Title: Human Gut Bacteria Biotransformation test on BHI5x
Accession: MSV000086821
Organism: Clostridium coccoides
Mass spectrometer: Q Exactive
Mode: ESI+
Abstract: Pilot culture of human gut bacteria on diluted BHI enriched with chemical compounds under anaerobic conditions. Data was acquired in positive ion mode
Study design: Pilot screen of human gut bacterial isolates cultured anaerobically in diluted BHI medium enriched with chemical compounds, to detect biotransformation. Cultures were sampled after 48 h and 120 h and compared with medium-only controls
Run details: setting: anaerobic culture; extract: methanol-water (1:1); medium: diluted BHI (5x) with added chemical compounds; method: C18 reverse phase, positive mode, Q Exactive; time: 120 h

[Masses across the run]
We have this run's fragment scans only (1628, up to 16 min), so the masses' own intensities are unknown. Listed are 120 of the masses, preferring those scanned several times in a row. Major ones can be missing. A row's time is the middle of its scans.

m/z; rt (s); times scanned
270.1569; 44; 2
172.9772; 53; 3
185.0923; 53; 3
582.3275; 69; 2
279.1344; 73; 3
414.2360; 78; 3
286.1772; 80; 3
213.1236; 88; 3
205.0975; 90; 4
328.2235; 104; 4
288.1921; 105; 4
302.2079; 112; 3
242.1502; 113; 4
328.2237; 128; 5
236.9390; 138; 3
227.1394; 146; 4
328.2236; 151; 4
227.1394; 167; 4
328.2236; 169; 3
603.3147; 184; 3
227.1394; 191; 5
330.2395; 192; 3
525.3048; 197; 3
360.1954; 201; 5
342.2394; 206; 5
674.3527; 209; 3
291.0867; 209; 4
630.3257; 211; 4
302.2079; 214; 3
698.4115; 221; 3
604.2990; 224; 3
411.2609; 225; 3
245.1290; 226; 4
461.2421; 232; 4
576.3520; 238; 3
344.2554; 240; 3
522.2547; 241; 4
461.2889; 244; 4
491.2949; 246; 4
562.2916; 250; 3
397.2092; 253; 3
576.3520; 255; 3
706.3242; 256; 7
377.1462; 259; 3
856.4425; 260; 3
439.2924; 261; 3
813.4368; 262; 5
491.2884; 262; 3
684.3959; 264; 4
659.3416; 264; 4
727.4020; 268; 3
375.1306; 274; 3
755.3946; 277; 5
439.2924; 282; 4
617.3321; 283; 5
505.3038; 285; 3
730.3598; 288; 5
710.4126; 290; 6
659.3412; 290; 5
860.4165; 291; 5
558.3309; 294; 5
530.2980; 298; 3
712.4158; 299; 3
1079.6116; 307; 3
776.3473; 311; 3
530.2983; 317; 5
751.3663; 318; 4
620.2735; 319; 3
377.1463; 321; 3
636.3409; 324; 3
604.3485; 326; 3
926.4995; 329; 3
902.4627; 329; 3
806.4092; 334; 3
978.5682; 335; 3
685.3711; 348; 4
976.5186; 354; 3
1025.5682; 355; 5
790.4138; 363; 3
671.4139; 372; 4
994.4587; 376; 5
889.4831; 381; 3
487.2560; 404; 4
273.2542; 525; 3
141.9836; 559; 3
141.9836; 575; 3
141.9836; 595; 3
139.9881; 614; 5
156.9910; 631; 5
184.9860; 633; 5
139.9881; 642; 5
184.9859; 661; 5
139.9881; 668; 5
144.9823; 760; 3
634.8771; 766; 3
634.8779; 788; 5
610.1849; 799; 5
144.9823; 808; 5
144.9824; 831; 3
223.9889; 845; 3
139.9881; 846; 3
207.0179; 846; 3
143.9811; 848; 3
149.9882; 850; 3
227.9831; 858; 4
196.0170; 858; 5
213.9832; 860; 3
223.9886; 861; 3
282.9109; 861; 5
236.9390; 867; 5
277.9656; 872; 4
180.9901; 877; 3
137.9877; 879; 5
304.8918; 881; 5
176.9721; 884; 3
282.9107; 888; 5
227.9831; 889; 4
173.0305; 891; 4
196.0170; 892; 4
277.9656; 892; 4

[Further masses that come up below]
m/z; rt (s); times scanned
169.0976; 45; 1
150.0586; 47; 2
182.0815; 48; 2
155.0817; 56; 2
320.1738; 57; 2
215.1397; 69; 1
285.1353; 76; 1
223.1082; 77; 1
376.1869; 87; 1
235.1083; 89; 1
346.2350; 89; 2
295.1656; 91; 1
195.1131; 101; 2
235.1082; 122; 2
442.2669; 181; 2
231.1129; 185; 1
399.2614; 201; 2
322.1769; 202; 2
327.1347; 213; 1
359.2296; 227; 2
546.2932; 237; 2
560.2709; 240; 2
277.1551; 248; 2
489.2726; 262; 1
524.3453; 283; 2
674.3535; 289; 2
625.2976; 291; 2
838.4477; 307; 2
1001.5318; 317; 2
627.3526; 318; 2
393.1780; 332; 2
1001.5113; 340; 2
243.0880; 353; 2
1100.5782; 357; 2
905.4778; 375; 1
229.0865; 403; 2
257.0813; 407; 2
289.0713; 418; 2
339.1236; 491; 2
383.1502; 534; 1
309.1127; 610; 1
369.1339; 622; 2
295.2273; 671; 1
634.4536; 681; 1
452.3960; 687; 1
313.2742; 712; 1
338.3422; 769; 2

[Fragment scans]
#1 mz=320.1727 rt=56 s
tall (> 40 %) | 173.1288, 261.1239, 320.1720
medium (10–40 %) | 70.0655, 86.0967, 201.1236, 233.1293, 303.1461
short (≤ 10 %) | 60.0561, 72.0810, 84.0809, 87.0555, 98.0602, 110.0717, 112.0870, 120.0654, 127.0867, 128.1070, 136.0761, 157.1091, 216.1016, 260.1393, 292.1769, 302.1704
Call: [M+H]+ of C15H21N5O3; probably N=C(N)NCCCC1NC(=O)C(Cc2ccc(O)cc2)NC1=O or a near isomer. (p = 0.71)

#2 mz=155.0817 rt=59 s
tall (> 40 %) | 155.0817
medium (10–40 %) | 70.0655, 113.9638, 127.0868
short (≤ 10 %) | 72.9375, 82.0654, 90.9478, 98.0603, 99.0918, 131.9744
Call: Cyclo-prolylglycine, O=C1NCC(=O)N2CCCC12 or a close isomer (C7H10N2O2, [M+H]+). (p = 0.90)

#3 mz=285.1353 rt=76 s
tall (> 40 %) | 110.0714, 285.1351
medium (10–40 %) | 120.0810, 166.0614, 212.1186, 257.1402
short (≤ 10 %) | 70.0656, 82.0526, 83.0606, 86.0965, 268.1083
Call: [M+H]+ of C15H16N4O2; probably CYCLO(-HIS-PHE), O=C1NC(Cc2cnc[nH]2)C(=O)NC1Cc1ccccc1 or a near isomer. (p = 0.71) Class: Carboxylic acids and derivatives.

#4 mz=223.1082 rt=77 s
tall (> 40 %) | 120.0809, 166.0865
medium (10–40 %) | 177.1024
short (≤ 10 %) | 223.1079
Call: Neutral formula C11H14N2O3 ([M+H]+); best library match Glycyl-L-phenylalanine, SMILES NCC(=O)NC(Cc1ccccc1)C(=O)O. Belongs to Carboxylic acids and derivatives.

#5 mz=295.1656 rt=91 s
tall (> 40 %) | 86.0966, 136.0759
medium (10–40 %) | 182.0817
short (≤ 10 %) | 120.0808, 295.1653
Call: C15H22N2O4, seen as [M+H]+. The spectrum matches Ile-Tyr, CCC(C)C(N)C(=O)NC(Cc1ccc(O)cc1)C(=O)O (MSI level 2). Isomers are not excluded. Compound class: Organic acids and derivatives / Carboxylic acids and derivatives.

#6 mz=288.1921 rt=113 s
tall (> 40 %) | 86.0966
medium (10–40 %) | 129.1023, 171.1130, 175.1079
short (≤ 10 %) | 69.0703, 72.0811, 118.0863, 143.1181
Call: Tentatively Ile-Gly-Val, CCC(C)C(N)C(=O)NCC(=O)NC(C(=O)O)C(C)C or a related isomer (C13H25N3O4, [M+H]+). (p = 0.57) Class: Polypeptides.

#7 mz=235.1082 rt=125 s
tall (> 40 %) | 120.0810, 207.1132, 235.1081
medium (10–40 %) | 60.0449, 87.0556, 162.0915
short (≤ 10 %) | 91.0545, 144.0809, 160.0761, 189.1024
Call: Tentatively CYCLO(-PHE-SER), O=C1NC(Cc2ccccc2)C(=O)NC1CO or a related isomer (C12H14N2O3, [M+H]+). (p = 0.63)

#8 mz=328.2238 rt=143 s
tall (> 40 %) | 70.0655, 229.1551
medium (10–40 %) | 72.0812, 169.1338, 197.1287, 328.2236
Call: Tentatively Diprotin B, CC(C)CC(NC(=O)C1CCCN1C(=O)C(N)C(C)C)C(=O)O or a related isomer (C16H29N3O4, [M+H]+). (p = 0.52). Class: Carboxylic acids and derivatives.
Structure candidates for C16H29N3O4 [M+H]+, most likely first: Diprotin B, CC(C)CC(NC(=O)C1CCCN1C(=O)C(N)C(C)C)C(=O)O (30%) | CCC(C)C(NC(=O)C1CCCN1C(=O)C(N)C(C)C)C(=O)O (11%) | other (59%)

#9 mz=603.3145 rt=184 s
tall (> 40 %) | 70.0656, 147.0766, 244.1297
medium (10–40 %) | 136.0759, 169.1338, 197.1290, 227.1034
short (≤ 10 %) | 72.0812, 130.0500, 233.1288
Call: [M+H]+ of C29H42N6O8; probably CC(C)C(N)C(=O)N1CCCC1C(=O)NC(Cc1ccc(O)cc1)C(=O)N1CCCC1C(=O)NC(CCC(N)=O)C(=O)O or a near isomer. (p = 0.78)

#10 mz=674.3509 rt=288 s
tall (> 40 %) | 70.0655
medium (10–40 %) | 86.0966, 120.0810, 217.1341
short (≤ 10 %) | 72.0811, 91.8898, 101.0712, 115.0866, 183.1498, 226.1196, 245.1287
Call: Tentatively CC(C)C(NC(=O)C(CO)NC(=O)C(CCC(N)=O)NC(=O)C1CCCN1C(=O)C1CCCN1C(=O)C(N)Cc1ccccc1)C(=O)O or a related isomer (C32H47N7O9, [M+H]+). (p = 0.68) Class: Polypeptides.

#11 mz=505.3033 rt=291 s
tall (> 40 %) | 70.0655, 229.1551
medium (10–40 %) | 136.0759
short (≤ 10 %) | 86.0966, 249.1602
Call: Tentatively CCC(C)C(NC(=O)C1CCCN1C(=O)C(NC(=O)C(N)Cc1ccc(O)cc1)C(C)CC)C(=O)O or a related isomer (C26H40N4O6, [M+H]+). (p = 0.53)

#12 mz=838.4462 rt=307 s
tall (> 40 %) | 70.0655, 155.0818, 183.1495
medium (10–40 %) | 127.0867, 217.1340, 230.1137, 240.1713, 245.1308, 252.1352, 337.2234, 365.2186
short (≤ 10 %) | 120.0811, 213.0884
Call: Tentatively CCC(C)C(NC(=O)C1CCCN1C(=O)CNC(=O)C1CCCN1C(=O)C(Cc1ccccc1)NC(=O)C1CCCN1)C(=O)N1CCCC1C(=O)NC(CC(N)=O)C(=O)O or a related isomer (C41H59N9O10, [M+H]+). (p = 0.51). Class: Peptidomimetics.
Structure candidates for C41H59N9O10 [M+H]+, most likely first: CCC(C)C(NC(=O)C1CCCN1C(=O)CNC(=O)C1CCCN1C(=O)C(Cc1ccccc1)NC(=O)C1CCCN1)C(=O)N1CCCC1C(=O)NC(CC(N)=O)C(=O)O (42%) | CC(C)CC(NC(=O)C1CCCN1C(=O)CNC(=O)C1CCCN1C(=O)C(Cc1ccccc1)NC(=O)C1CCCN1)C(=O)N1CCCC1C(=O)NC(CC(N)=O)C(=O)O (in silico) (3%) | other (55%)

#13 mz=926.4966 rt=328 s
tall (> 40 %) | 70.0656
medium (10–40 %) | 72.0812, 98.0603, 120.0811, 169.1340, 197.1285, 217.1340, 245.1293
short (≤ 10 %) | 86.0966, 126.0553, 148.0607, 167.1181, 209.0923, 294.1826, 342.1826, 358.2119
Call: Tentatively CCC(C)C(NC(=O)C(Cc1ccccc1)NC(=O)C1CCCN1C(=O)C1CCCN1C(=O)C(N)C(C)C)C(=O)NC(CCC(N)=O)C(=O)N1CCCC1C(=O)NC(CCC(=O)O)C(=O)O or a related isomer (C45H67N9O12, [M+H]+). (p = 0.52).
Structure candidates for C45H67N9O12 [M+H]+, most likely first: CCC(C)C(NC(=O)C(Cc1ccccc1)NC(=O)C1CCCN1C(=O)C1CCCN1C(=O)C(N)C(C)C)C(=O)NC(CCC(N)=O)C(=O)N1CCCC1C(=O)NC(CCC(=O)O)C(=O)O (15%) | CC(C)CC(NC(=O)C(Cc1ccccc1)NC(=O)C1CCCN1C(=O)C1CCCN1C(=O)C(N)C(C)C)C(=O)NC(CCC(N)=O)C(=O)N1CCCC1C(=O)NC(CCC(=O)O)C(=O)O (in silico) (4%) | other (81%)

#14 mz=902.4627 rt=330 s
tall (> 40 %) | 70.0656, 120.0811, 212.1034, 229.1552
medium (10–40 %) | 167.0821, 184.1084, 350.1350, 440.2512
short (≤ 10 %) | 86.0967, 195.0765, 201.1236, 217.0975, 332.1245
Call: Tentatively CCC(C)C(NC(=O)C1CCCN1C(=O)C(CC(N)=O)NC(=O)C1CCCN1C(=O)C(NC(=O)C(CC(=O)O)NC(=O)C(CO)NC(=O)C(N)Cc1ccccc1)C(C)CC)C(=O)O or a related isomer (C42H63N9O13, [M+H]+). (p = 0.51). Class: Peptidomimetics.
Structure candidates for C42H63N9O13 [M+H]+, most likely first: CCC(C)C(NC(=O)C1CCCN1C(=O)C(CC(N)=O)NC(=O)C1CCCN1C(=O)C(NC(=O)C(CC(=O)O)NC(=O)C(CO)NC(=O)C(N)Cc1ccccc1)C(C)CC)C(=O)O (28%) | CCC(C)C(NC(=O)C(CC(=O)O)NC(=O)C(CO)NC(=O)C(N)Cc1ccccc1)C(=O)N1CCCC1C(=O)NC(CC(N)=O)C(=O)N1CCCC1C(=O)NC(CC(C)C)C(=O)O (in silico) (3%) | other (69%)

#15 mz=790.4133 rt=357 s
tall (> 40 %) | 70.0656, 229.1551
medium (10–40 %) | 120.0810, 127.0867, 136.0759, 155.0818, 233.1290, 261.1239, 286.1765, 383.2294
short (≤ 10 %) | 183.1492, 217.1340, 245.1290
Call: Tentatively CCC(C)C(NC(=O)C1CCCN1C(=O)CNC(=O)C1CCCN1C(=O)C(Cc1ccccc1)NC(=O)C1CCCN1C(=O)C(N)Cc1ccc(O)cc1)C(=O)O or a related isomer (C41H55N7O9, [M+H]+). (p = 0.70)

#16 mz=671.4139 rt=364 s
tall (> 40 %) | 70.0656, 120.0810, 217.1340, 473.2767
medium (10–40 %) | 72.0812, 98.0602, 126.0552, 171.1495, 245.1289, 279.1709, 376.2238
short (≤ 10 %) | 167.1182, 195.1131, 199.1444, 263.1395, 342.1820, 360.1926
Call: Tentatively CC(C)CC(NC(=O)C(Cc1ccccc1)NC(=O)C1CCCN1C(=O)C1CCCN1C(=O)C(NC(=O)C(N)C(C)C)C(C)C)C(=O)O or a related isomer (C35H54N6O7, [M+H]+). (p = 0.61)

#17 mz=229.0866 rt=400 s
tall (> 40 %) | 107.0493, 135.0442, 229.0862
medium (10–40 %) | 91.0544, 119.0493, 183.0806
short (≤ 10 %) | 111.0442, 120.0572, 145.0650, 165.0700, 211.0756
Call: Likely O=C1C=C(C=Cc2ccc(O)cc2)C=C(O)C1 (C14H12O3, [M+H]+). (p = 0.75). Class: Stilbenes.
Structure candidates for C14H12O3 [M+H]+, most likely first: O=C1C=C(C=Cc2ccc(O)cc2)C=C(O)C1 (75%) | other (25%)

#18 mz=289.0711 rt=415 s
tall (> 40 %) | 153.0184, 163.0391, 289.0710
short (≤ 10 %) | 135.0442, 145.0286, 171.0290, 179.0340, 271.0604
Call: [M+H]+ of C15H12O6; probably Eriodictyol, O=C1CC(c2ccc(O)c(O)c2)Oc2cc(O)cc(O)c21 or a near isomer. (p = 0.89). Class: Linear 1,3-diarylpropanoids.
Structure candidates for C15H12O6 [M+H]+, most likely first: Eriodictyol, O=C1CC(c2ccc(O)c(O)c2)Oc2cc(O)cc(O)c21 (47%) | 2',3,4,4',6'-pentahydroxychalcone, O=C(C=Cc1ccc(O)c(O)c1)c1c(O)cc(O)cc1O (22%) | other (31%)

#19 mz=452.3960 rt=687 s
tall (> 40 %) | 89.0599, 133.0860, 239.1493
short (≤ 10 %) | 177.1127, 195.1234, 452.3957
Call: [M+NH4]+ of C24H50O6; probably CCCCCCCCCCCCCCOCCOCCOCCOCCOCCO or a near isomer. (p = 0.74) Class: Organooxygen compounds.

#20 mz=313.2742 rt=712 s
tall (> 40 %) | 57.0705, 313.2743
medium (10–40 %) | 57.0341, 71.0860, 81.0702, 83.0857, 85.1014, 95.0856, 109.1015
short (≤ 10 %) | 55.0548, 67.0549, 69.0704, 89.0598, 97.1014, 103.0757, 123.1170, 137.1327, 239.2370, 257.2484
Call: Likely the lipid MG 16:0 (C19H38O4, [M+H-H2O]+). (p = 0.84)

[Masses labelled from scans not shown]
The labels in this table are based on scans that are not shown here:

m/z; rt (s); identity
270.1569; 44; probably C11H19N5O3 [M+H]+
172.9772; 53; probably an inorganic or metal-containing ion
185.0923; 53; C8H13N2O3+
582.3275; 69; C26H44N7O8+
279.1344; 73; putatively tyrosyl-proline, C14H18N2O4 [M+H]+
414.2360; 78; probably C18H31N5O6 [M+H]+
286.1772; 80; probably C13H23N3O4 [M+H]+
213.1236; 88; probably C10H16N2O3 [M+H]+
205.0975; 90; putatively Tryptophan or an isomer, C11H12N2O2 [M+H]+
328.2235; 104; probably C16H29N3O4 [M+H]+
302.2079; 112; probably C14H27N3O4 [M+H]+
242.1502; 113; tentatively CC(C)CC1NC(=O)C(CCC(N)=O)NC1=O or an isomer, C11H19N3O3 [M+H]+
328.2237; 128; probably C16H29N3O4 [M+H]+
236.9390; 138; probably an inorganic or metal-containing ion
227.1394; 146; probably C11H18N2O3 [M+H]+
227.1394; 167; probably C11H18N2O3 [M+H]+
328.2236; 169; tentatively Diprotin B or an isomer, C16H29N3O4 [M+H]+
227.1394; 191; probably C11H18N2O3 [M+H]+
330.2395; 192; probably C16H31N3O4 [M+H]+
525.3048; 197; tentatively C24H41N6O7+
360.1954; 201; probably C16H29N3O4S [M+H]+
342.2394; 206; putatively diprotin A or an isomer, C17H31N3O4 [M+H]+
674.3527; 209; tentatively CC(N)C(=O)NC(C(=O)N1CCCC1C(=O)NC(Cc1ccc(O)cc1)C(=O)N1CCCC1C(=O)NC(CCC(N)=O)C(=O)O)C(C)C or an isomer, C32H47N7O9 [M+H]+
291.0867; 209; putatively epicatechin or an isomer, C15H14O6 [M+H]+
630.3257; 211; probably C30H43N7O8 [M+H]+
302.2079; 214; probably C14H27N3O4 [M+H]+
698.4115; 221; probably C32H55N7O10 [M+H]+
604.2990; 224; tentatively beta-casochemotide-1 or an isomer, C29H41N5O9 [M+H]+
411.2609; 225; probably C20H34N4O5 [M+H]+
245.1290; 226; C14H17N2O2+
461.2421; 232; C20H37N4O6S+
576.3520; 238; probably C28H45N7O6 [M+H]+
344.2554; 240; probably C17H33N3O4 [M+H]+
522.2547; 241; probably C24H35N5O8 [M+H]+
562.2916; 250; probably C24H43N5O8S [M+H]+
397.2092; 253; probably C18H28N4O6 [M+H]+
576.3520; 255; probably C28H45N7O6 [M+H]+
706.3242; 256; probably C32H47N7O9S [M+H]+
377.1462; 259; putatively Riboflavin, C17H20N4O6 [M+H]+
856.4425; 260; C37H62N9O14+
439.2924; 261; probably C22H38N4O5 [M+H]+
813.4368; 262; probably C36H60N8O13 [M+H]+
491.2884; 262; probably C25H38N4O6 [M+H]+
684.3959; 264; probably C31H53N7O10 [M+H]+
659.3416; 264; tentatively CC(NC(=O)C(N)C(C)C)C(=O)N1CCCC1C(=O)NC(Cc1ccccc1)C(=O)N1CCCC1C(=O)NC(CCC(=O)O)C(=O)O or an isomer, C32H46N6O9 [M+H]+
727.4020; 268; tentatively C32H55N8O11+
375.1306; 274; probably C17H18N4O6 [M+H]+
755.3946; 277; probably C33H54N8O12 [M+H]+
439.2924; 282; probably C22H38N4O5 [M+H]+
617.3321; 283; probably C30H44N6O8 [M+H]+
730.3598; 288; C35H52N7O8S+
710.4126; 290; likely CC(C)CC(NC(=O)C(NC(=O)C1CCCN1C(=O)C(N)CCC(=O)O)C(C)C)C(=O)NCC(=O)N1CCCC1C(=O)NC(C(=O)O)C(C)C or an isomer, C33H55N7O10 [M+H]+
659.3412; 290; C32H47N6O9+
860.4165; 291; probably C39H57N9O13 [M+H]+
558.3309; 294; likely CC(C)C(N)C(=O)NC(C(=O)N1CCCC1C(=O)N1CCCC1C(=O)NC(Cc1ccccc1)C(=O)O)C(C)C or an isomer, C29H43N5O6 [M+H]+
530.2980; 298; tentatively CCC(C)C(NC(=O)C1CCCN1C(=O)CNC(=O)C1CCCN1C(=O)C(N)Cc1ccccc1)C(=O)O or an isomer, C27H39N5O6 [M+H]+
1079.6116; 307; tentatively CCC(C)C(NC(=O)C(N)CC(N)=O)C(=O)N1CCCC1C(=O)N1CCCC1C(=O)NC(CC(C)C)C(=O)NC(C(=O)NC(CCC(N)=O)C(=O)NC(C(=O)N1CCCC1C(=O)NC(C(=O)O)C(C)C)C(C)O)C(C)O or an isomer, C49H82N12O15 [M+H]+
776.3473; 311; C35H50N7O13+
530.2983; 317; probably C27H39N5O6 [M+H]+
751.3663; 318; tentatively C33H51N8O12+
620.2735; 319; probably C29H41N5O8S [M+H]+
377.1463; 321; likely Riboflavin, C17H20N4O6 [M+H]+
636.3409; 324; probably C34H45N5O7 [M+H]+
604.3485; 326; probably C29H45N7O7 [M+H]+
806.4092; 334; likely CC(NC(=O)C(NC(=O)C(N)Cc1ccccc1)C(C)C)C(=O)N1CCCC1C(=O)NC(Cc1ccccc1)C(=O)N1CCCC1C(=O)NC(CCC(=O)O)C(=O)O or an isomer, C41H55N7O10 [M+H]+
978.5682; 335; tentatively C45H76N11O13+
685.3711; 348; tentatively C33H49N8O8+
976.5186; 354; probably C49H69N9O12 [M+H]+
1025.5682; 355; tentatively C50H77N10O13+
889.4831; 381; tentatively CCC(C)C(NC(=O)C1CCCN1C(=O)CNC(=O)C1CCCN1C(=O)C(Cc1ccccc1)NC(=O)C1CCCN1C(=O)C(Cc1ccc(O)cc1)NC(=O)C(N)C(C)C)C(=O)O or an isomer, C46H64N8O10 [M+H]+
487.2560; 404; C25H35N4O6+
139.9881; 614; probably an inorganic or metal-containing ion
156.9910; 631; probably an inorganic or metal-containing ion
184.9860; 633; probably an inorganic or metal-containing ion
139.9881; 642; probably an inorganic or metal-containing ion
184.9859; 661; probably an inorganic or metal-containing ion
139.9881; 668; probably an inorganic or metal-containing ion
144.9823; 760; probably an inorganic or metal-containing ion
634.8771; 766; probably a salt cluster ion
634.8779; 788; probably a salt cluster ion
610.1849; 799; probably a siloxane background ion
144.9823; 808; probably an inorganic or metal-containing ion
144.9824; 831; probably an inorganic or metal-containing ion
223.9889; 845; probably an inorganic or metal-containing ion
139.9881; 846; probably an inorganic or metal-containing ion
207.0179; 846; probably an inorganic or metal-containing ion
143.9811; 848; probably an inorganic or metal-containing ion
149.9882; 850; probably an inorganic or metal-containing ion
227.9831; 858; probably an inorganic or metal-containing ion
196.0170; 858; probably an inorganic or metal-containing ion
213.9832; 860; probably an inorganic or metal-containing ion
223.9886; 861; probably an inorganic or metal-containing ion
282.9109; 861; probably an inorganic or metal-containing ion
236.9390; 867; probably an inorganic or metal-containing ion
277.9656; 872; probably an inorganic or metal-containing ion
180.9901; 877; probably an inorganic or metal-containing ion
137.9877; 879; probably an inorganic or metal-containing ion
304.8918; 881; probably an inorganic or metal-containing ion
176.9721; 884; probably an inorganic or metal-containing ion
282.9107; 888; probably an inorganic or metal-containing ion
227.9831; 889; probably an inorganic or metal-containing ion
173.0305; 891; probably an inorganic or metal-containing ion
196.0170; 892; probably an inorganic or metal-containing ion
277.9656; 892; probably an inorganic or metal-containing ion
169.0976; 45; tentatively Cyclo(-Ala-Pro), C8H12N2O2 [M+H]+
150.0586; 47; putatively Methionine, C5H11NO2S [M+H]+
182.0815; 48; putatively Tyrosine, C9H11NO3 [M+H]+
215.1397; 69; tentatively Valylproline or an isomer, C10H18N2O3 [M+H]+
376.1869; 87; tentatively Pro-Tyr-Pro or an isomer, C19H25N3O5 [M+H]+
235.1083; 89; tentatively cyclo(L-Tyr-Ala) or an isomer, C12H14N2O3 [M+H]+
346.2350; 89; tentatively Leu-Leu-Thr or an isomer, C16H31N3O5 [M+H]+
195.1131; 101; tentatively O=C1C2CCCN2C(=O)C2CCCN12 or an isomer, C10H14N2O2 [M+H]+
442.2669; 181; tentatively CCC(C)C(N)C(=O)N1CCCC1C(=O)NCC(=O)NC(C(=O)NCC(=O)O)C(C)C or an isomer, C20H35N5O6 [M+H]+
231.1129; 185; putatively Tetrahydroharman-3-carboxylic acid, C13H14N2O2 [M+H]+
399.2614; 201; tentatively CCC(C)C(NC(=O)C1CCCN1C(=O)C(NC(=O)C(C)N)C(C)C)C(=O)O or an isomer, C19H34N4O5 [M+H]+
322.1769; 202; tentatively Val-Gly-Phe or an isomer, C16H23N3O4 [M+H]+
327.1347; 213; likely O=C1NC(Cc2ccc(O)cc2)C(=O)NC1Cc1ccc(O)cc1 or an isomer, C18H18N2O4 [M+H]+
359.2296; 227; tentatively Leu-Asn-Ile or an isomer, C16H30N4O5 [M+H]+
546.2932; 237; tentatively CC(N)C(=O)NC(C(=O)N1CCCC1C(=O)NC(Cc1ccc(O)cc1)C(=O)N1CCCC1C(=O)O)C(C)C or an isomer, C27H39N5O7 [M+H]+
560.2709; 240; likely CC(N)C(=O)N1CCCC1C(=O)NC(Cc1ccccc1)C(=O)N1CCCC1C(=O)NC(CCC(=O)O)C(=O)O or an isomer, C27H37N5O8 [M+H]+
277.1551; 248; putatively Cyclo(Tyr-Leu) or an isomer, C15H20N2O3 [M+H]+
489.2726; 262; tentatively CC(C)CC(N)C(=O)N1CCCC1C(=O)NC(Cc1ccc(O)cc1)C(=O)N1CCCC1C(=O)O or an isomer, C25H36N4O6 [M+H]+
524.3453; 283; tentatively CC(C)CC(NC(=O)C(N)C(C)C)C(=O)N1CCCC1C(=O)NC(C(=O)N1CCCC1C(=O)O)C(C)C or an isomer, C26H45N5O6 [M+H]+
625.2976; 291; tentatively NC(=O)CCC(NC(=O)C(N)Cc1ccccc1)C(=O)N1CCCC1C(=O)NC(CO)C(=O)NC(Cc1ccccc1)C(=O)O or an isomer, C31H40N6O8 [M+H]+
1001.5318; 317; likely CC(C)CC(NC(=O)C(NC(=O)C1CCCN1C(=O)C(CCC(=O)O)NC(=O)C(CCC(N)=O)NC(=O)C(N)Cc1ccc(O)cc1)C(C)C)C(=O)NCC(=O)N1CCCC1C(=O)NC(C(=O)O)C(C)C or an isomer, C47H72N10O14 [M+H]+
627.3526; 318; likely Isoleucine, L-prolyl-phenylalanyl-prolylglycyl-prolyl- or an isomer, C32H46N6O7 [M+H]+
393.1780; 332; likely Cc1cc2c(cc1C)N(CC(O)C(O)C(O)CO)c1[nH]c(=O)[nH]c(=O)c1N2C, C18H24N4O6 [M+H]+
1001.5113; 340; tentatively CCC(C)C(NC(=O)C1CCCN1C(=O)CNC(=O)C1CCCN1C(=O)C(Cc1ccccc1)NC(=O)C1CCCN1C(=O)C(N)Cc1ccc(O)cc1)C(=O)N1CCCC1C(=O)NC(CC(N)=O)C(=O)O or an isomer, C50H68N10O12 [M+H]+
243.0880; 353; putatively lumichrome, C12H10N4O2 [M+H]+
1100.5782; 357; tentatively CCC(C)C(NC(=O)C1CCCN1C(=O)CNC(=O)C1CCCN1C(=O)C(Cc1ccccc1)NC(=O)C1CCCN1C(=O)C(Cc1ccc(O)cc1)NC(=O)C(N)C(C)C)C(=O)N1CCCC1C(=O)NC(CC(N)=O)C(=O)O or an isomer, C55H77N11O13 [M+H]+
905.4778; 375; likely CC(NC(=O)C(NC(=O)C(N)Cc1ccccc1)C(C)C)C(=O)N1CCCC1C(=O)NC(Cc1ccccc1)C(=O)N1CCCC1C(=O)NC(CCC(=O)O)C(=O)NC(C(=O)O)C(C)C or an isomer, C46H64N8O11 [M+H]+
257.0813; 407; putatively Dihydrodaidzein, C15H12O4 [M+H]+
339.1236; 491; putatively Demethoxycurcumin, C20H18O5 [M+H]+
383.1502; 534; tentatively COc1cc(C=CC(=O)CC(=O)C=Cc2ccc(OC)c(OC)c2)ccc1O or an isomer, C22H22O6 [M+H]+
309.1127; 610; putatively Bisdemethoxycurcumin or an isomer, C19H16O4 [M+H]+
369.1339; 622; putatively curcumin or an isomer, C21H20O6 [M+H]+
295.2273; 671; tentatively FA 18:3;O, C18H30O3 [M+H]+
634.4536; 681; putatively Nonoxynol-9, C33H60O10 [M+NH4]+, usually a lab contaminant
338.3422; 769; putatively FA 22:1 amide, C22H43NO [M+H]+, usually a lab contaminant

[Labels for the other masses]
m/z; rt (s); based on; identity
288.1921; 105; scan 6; tentatively Ile-Gly-Val or an isomer, C13H25N3O4 [M+H]+
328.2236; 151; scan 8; tentatively Diprotin B or an isomer, C16H29N3O4 [M+H]+
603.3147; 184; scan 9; likely CC(C)C(N)C(=O)N1CCCC1C(=O)NC(Cc1ccc(O)cc1)C(=O)N1CCCC1C(=O)NC(CCC(N)=O)C(=O)O or an isomer, C29H42N6O8 [M+H]+
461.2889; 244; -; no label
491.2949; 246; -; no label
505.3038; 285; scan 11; tentatively CCC(C)C(NC(=O)C1CCCN1C(=O)C(NC(=O)C(N)Cc1ccc(O)cc1)C(C)CC)C(=O)O or an isomer, C26H40N4O6 [M+H]+
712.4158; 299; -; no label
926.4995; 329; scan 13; tentatively CCC(C)C(NC(=O)C(Cc1ccccc1)NC(=O)C1CCCN1C(=O)C1CCCN1C(=O)C(N)C(C)C)C(=O)NC(CCC(N)=O)C(=O)N1CCCC1C(=O)NC(CCC(=O)O)C(=O)O or an isomer, C45H67N9O12 [M+H]+
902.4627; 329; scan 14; tentatively CCC(C)C(NC(=O)C1CCCN1C(=O)C(CC(N)=O)NC(=O)C1CCCN1C(=O)C(NC(=O)C(CC(=O)O)NC(=O)C(CO)NC(=O)C(N)Cc1ccccc1)C(C)CC)C(=O)O or an isomer, C42H63N9O13 [M+H]+
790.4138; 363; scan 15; tentatively CCC(C)C(NC(=O)C1CCCN1C(=O)CNC(=O)C1CCCN1C(=O)C(Cc1ccccc1)NC(=O)C1CCCN1C(=O)C(N)Cc1ccc(O)cc1)C(=O)O or an isomer, C41H55N7O9 [M+H]+
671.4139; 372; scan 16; tentatively CC(C)CC(NC(=O)C(Cc1ccccc1)NC(=O)C1CCCN1C(=O)C1CCCN1C(=O)C(NC(=O)C(N)C(C)C)C(C)C)C(=O)O or an isomer, C35H54N6O7 [M+H]+
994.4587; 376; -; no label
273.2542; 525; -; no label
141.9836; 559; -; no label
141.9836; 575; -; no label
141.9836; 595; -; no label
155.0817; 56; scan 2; Cyclo-prolylglycine or an isomer, C7H10N2O2 [M+H]+
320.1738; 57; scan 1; likely N=C(N)NCCCC1NC(=O)C(Cc2ccc(O)cc2)NC1=O or an isomer, C15H21N5O3 [M+H]+
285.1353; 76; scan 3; likely CYCLO(-HIS-PHE) or an isomer, C15H16N4O2 [M+H]+
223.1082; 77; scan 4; putatively Glycyl-L-phenylalanine, C11H14N2O3 [M+H]+
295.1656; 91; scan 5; putatively Ile-Tyr or an isomer, C15H22N2O4 [M+H]+
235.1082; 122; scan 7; tentatively CYCLO(-PHE-SER) or an isomer, C12H14N2O3 [M+H]+
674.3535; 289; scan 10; tentatively CC(C)C(NC(=O)C(CO)NC(=O)C(CCC(N)=O)NC(=O)C1CCCN1C(=O)C1CCCN1C(=O)C(N)Cc1ccccc1)C(=O)O or an isomer, C32H47N7O9 [M+H]+
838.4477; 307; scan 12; tentatively CCC(C)C(NC(=O)C1CCCN1C(=O)CNC(=O)C1CCCN1C(=O)C(Cc1ccccc1)NC(=O)C1CCCN1)C(=O)N1CCCC1C(=O)NC(CC(N)=O)C(=O)O or an isomer, C41H59N9O10 [M+H]+
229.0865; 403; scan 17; likely O=C1C=C(C=Cc2ccc(O)cc2)C=C(O)C1, C14H12O3 [M+H]+
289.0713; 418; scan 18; likely Eriodictyol or an isomer, C15H12O6 [M+H]+
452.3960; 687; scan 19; likely CCCCCCCCCCCCCCOCCOCCOCCOCCOCCO or an isomer, C24H50O6 [M+NH4]+, usually a lab contaminant
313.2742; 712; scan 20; likely MG 16:0, C19H38O4 [M+H-H2O]+

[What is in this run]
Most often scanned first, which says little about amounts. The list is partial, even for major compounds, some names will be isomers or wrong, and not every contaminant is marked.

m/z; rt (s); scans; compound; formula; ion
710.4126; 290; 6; likely CC(C)CC(NC(=O)C(NC(=O)C1CCCN1C(=O)C(N)CCC(=O)O)C(C)C)C(=O)NCC(=O)N1CCCC1C(=O)NC(C(=O)O)C(C)C or an isomer; C33H55N7O10; [M+H]+
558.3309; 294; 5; likely CC(C)C(N)C(=O)NC(C(=O)N1CCCC1C(=O)N1CCCC1C(=O)NC(Cc1ccccc1)C(=O)O)C(C)C or an isomer; C29H43N5O6; [M+H]+
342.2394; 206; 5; putatively diprotin A or an isomer; C17H31N3O4; [M+H]+
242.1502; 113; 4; tentatively CC(C)CC1NC(=O)C(CCC(N)=O)NC1=O or an isomer; C11H19N3O3; [M+H]+
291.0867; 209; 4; putatively epicatechin or an isomer; C15H14O6; [M+H]+
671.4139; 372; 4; tentatively CC(C)CC(NC(=O)C(Cc1ccccc1)NC(=O)C1CCCN1C(=O)C1CCCN1C(=O)C(NC(=O)C(N)C(C)C)C(C)C)C(=O)O or an isomer; C35H54N6O7; [M+H]+
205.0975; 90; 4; putatively Tryptophan or an isomer; C11H12N2O2; [M+H]+
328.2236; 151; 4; tentatively Diprotin B or an isomer; C16H29N3O4; [M+H]+
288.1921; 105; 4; tentatively Ile-Gly-Val or an isomer; C13H25N3O4; [M+H]+
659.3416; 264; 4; tentatively CC(NC(=O)C(N)C(C)C)C(=O)N1CCCC1C(=O)NC(Cc1ccccc1)C(=O)N1CCCC1C(=O)NC(CCC(=O)O)C(=O)O or an isomer; C32H46N6O9; [M+H]+
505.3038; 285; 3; tentatively CCC(C)C(NC(=O)C1CCCN1C(=O)C(NC(=O)C(N)Cc1ccc(O)cc1)C(C)CC)C(=O)O or an isomer; C26H40N4O6; [M+H]+
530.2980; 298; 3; tentatively CCC(C)C(NC(=O)C1CCCN1C(=O)CNC(=O)C1CCCN1C(=O)C(N)Cc1ccccc1)C(=O)O or an isomer; C27H39N5O6; [M+H]+
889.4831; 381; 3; tentatively CCC(C)C(NC(=O)C1CCCN1C(=O)CNC(=O)C1CCCN1C(=O)C(Cc1ccccc1)NC(=O)C1CCCN1C(=O)C(Cc1ccc(O)cc1)NC(=O)C(N)C(C)C)C(=O)O or an isomer; C46H64N8O10; [M+H]+
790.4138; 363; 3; tentatively CCC(C)C(NC(=O)C1CCCN1C(=O)CNC(=O)C1CCCN1C(=O)C(Cc1ccccc1)NC(=O)C1CCCN1C(=O)C(N)Cc1ccc(O)cc1)C(=O)O or an isomer; C41H55N7O9; [M+H]+
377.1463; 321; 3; likely Riboflavin; C17H20N4O6; [M+H]+
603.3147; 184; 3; likely CC(C)C(N)C(=O)N1CCCC1C(=O)NC(Cc1ccc(O)cc1)C(=O)N1CCCC1C(=O)NC(CCC(N)=O)C(=O)O or an isomer; C29H42N6O8; [M+H]+
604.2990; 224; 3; tentatively beta-casochemotide-1 or an isomer; C29H41N5O9; [M+H]+
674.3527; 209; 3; tentatively CC(N)C(=O)NC(C(=O)N1CCCC1C(=O)NC(Cc1ccc(O)cc1)C(=O)N1CCCC1C(=O)NC(CCC(N)=O)C(=O)O)C(C)C or an isomer; C32H47N7O9; [M+H]+
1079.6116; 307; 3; tentatively CCC(C)C(NC(=O)C(N)CC(N)=O)C(=O)N1CCCC1C(=O)N1CCCC1C(=O)NC(CC(C)C)C(=O)NC(C(=O)NC(CCC(N)=O)C(=O)NC(C(=O)N1CCCC1C(=O)NC(C(=O)O)C(C)C)C(C)O)C(C)O or an isomer; C49H82N12O15; [M+H]+
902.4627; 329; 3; tentatively CCC(C)C(NC(=O)C1CCCN1C(=O)C(CC(N)=O)NC(=O)C1CCCN1C(=O)C(NC(=O)C(CC(=O)O)NC(=O)C(CO)NC(=O)C(N)Cc1ccccc1)C(C)CC)C(=O)O or an isomer; C42H63N9O13; [M+H]+
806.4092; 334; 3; likely CC(NC(=O)C(NC(=O)C(N)Cc1ccccc1)C(C)C)C(=O)N1CCCC1C(=O)NC(Cc1ccccc1)C(=O)N1CCCC1C(=O)NC(CCC(=O)O)C(=O)O or an isomer; C41H55N7O10; [M+H]+
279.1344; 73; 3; putatively tyrosyl-proline; C14H18N2O4; [M+H]+
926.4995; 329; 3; tentatively CCC(C)C(NC(=O)C(Cc1ccccc1)NC(=O)C1CCCN1C(=O)C1CCCN1C(=O)C(N)C(C)C)C(=O)NC(CCC(N)=O)C(=O)N1CCCC1C(=O)NC(CCC(=O)O)C(=O)O or an isomer; C45H67N9O12; [M+H]+
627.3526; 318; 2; likely Isoleucine, L-prolyl-phenylalanyl-prolylglycyl-prolyl- or an isomer; C32H46N6O7; [M+H]+
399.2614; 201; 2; tentatively CCC(C)C(NC(=O)C1CCCN1C(=O)C(NC(=O)C(C)N)C(C)C)C(=O)O or an isomer; C19H34N4O5; [M+H]+
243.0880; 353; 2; putatively lumichrome; C12H10N4O2; [M+H]+
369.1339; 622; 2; putatively curcumin or an isomer; C21H20O6; [M+H]+
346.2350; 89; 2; tentatively Leu-Leu-Thr or an isomer; C16H31N3O5; [M+H]+
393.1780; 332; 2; likely Cc1cc2c(cc1C)N(CC(O)C(O)C(O)CO)c1[nH]c(=O)[nH]c(=O)c1N2C; C18H24N4O6; [M+H]+
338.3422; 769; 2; putatively FA 22:1 amide, usually a lab contaminant; C22H43NO; [M+H]+
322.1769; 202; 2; tentatively Val-Gly-Phe or an isomer; C16H23N3O4; [M+H]+
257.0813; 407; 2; putatively Dihydrodaidzein; C15H12O4; [M+H]+
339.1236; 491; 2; putatively Demethoxycurcumin; C20H18O5; [M+H]+
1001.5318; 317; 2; likely CC(C)CC(NC(=O)C(NC(=O)C1CCCN1C(=O)C(CCC(=O)O)NC(=O)C(CCC(N)=O)NC(=O)C(N)Cc1ccc(O)cc1)C(C)C)C(=O)NCC(=O)N1CCCC1C(=O)NC(C(=O)O)C(C)C or an isomer; C47H72N10O14; [M+H]+
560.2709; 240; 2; likely CC(N)C(=O)N1CCCC1C(=O)NC(Cc1ccccc1)C(=O)N1CCCC1C(=O)NC(CCC(=O)O)C(=O)O or an isomer; C27H37N5O8; [M+H]+
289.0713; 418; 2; likely Eriodictyol or an isomer; C15H12O6; [M+H]+
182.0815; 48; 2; putatively Tyrosine; C9H11NO3; [M+H]+
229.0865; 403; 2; likely O=C1C=C(C=Cc2ccc(O)cc2)C=C(O)C1; C14H12O3; [M+H]+
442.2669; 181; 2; tentatively CCC(C)C(N)C(=O)N1CCCC1C(=O)NCC(=O)NC(C(=O)NCC(=O)O)C(C)C or an isomer; C20H35N5O6; [M+H]+
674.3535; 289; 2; tentatively CC(C)C(NC(=O)C(CO)NC(=O)C(CCC(N)=O)NC(=O)C1CCCN1C(=O)C1CCCN1C(=O)C(N)Cc1ccccc1)C(=O)O or an isomer; C32H47N7O9; [M+H]+
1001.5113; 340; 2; tentatively CCC(C)C(NC(=O)C1CCCN1C(=O)CNC(=O)C1CCCN1C(=O)C(Cc1ccccc1)NC(=O)C1CCCN1C(=O)C(N)Cc1ccc(O)cc1)C(=O)N1CCCC1C(=O)NC(CC(N)=O)C(=O)O or an isomer; C50H68N10O12; [M+H]+
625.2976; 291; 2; tentatively NC(=O)CCC(NC(=O)C(N)Cc1ccccc1)C(=O)N1CCCC1C(=O)NC(CO)C(=O)NC(Cc1ccccc1)C(=O)O or an isomer; C31H40N6O8; [M+H]+
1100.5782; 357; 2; tentatively CCC(C)C(NC(=O)C1CCCN1C(=O)CNC(=O)C1CCCN1C(=O)C(Cc1ccccc1)NC(=O)C1CCCN1C(=O)C(Cc1ccc(O)cc1)NC(=O)C(N)C(C)C)C(=O)N1CCCC1C(=O)NC(CC(N)=O)C(=O)O or an isomer; C55H77N11O13; [M+H]+
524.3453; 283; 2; tentatively CC(C)CC(NC(=O)C(N)C(C)C)C(=O)N1CCCC1C(=O)NC(C(=O)N1CCCC1C(=O)O)C(C)C or an isomer; C26H45N5O6; [M+H]+
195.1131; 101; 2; tentatively O=C1C2CCCN2C(=O)C2CCCN12 or an isomer; C10H14N2O2; [M+H]+
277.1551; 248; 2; putatively Cyclo(Tyr-Leu) or an isomer; C15H20N2O3; [M+H]+
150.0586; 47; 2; putatively Methionine; C5H11NO2S; [M+H]+
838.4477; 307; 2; tentatively CCC(C)C(NC(=O)C1CCCN1C(=O)CNC(=O)C1CCCN1C(=O)C(Cc1ccccc1)NC(=O)C1CCCN1)C(=O)N1CCCC1C(=O)NC(CC(N)=O)C(=O)O or an isomer; C41H59N9O10; [M+H]+
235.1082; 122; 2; tentatively CYCLO(-PHE-SER) or an isomer; C12H14N2O3; [M+H]+
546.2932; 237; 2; tentatively CC(N)C(=O)NC(C(=O)N1CCCC1C(=O)NC(Cc1ccc(O)cc1)C(=O)N1CCCC1C(=O)O)C(C)C or an isomer; C27H39N5O7; [M+H]+
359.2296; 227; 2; tentatively Leu-Asn-Ile or an isomer; C16H30N4O5; [M+H]+
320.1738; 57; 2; likely N=C(N)NCCCC1NC(=O)C(Cc2ccc(O)cc2)NC1=O or an isomer; C15H21N5O3; [M+H]+
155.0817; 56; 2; Cyclo-prolylglycine or an isomer; C7H10N2O2; [M+H]+
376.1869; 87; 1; tentatively Pro-Tyr-Pro or an isomer; C19H25N3O5; [M+H]+
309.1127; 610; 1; putatively Bisdemethoxycurcumin or an isomer; C19H16O4; [M+H]+
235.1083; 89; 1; tentatively cyclo(L-Tyr-Ala) or an isomer; C12H14N2O3; [M+H]+
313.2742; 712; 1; likely MG 16:0; C19H38O4; [M+H-H2O]+
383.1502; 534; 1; tentatively COc1cc(C=CC(=O)CC(=O)C=Cc2ccc(OC)c(OC)c2)ccc1O or an isomer; C22H22O6; [M+H]+
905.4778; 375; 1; likely CC(NC(=O)C(NC(=O)C(N)Cc1ccccc1)C(C)C)C(=O)N1CCCC1C(=O)NC(Cc1ccccc1)C(=O)N1CCCC1C(=O)NC(CCC(=O)O)C(=O)NC(C(=O)O)C(C)C or an isomer; C46H64N8O11; [M+H]+
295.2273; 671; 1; tentatively FA 18:3;O; C18H30O3; [M+H]+
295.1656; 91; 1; putatively Ile-Tyr or an isomer; C15H22N2O4; [M+H]+
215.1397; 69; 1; tentatively Valylproline or an isomer; C10H18N2O3; [M+H]+
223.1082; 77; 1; putatively Glycyl-L-phenylalanine; C11H14N2O3; [M+H]+
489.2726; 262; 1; tentatively CC(C)CC(N)C(=O)N1CCCC1C(=O)NC(Cc1ccc(O)cc1)C(=O)N1CCCC1C(=O)O or an isomer; C25H36N4O6; [M+H]+
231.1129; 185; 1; putatively Tetrahydroharman-3-carboxylic acid; C13H14N2O2; [M+H]+
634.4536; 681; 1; putatively Nonoxynol-9, usually a lab contaminant; C33H60O10; [M+NH4]+
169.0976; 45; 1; tentatively Cyclo(-Ala-Pro); C8H12N2O2; [M+H]+
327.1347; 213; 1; likely O=C1NC(Cc2ccc(O)cc2)C(=O)NC1Cc1ccc(O)cc1 or an isomer; C18H18N2O4; [M+H]+
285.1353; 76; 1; likely CYCLO(-HIS-PHE) or an isomer; C15H16N4O2; [M+H]+
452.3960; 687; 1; likely CCCCCCCCCCCCCCOCCOCCOCCOCCOCCO or an isomer, usually a lab contaminant; C24H50O6; [M+NH4]+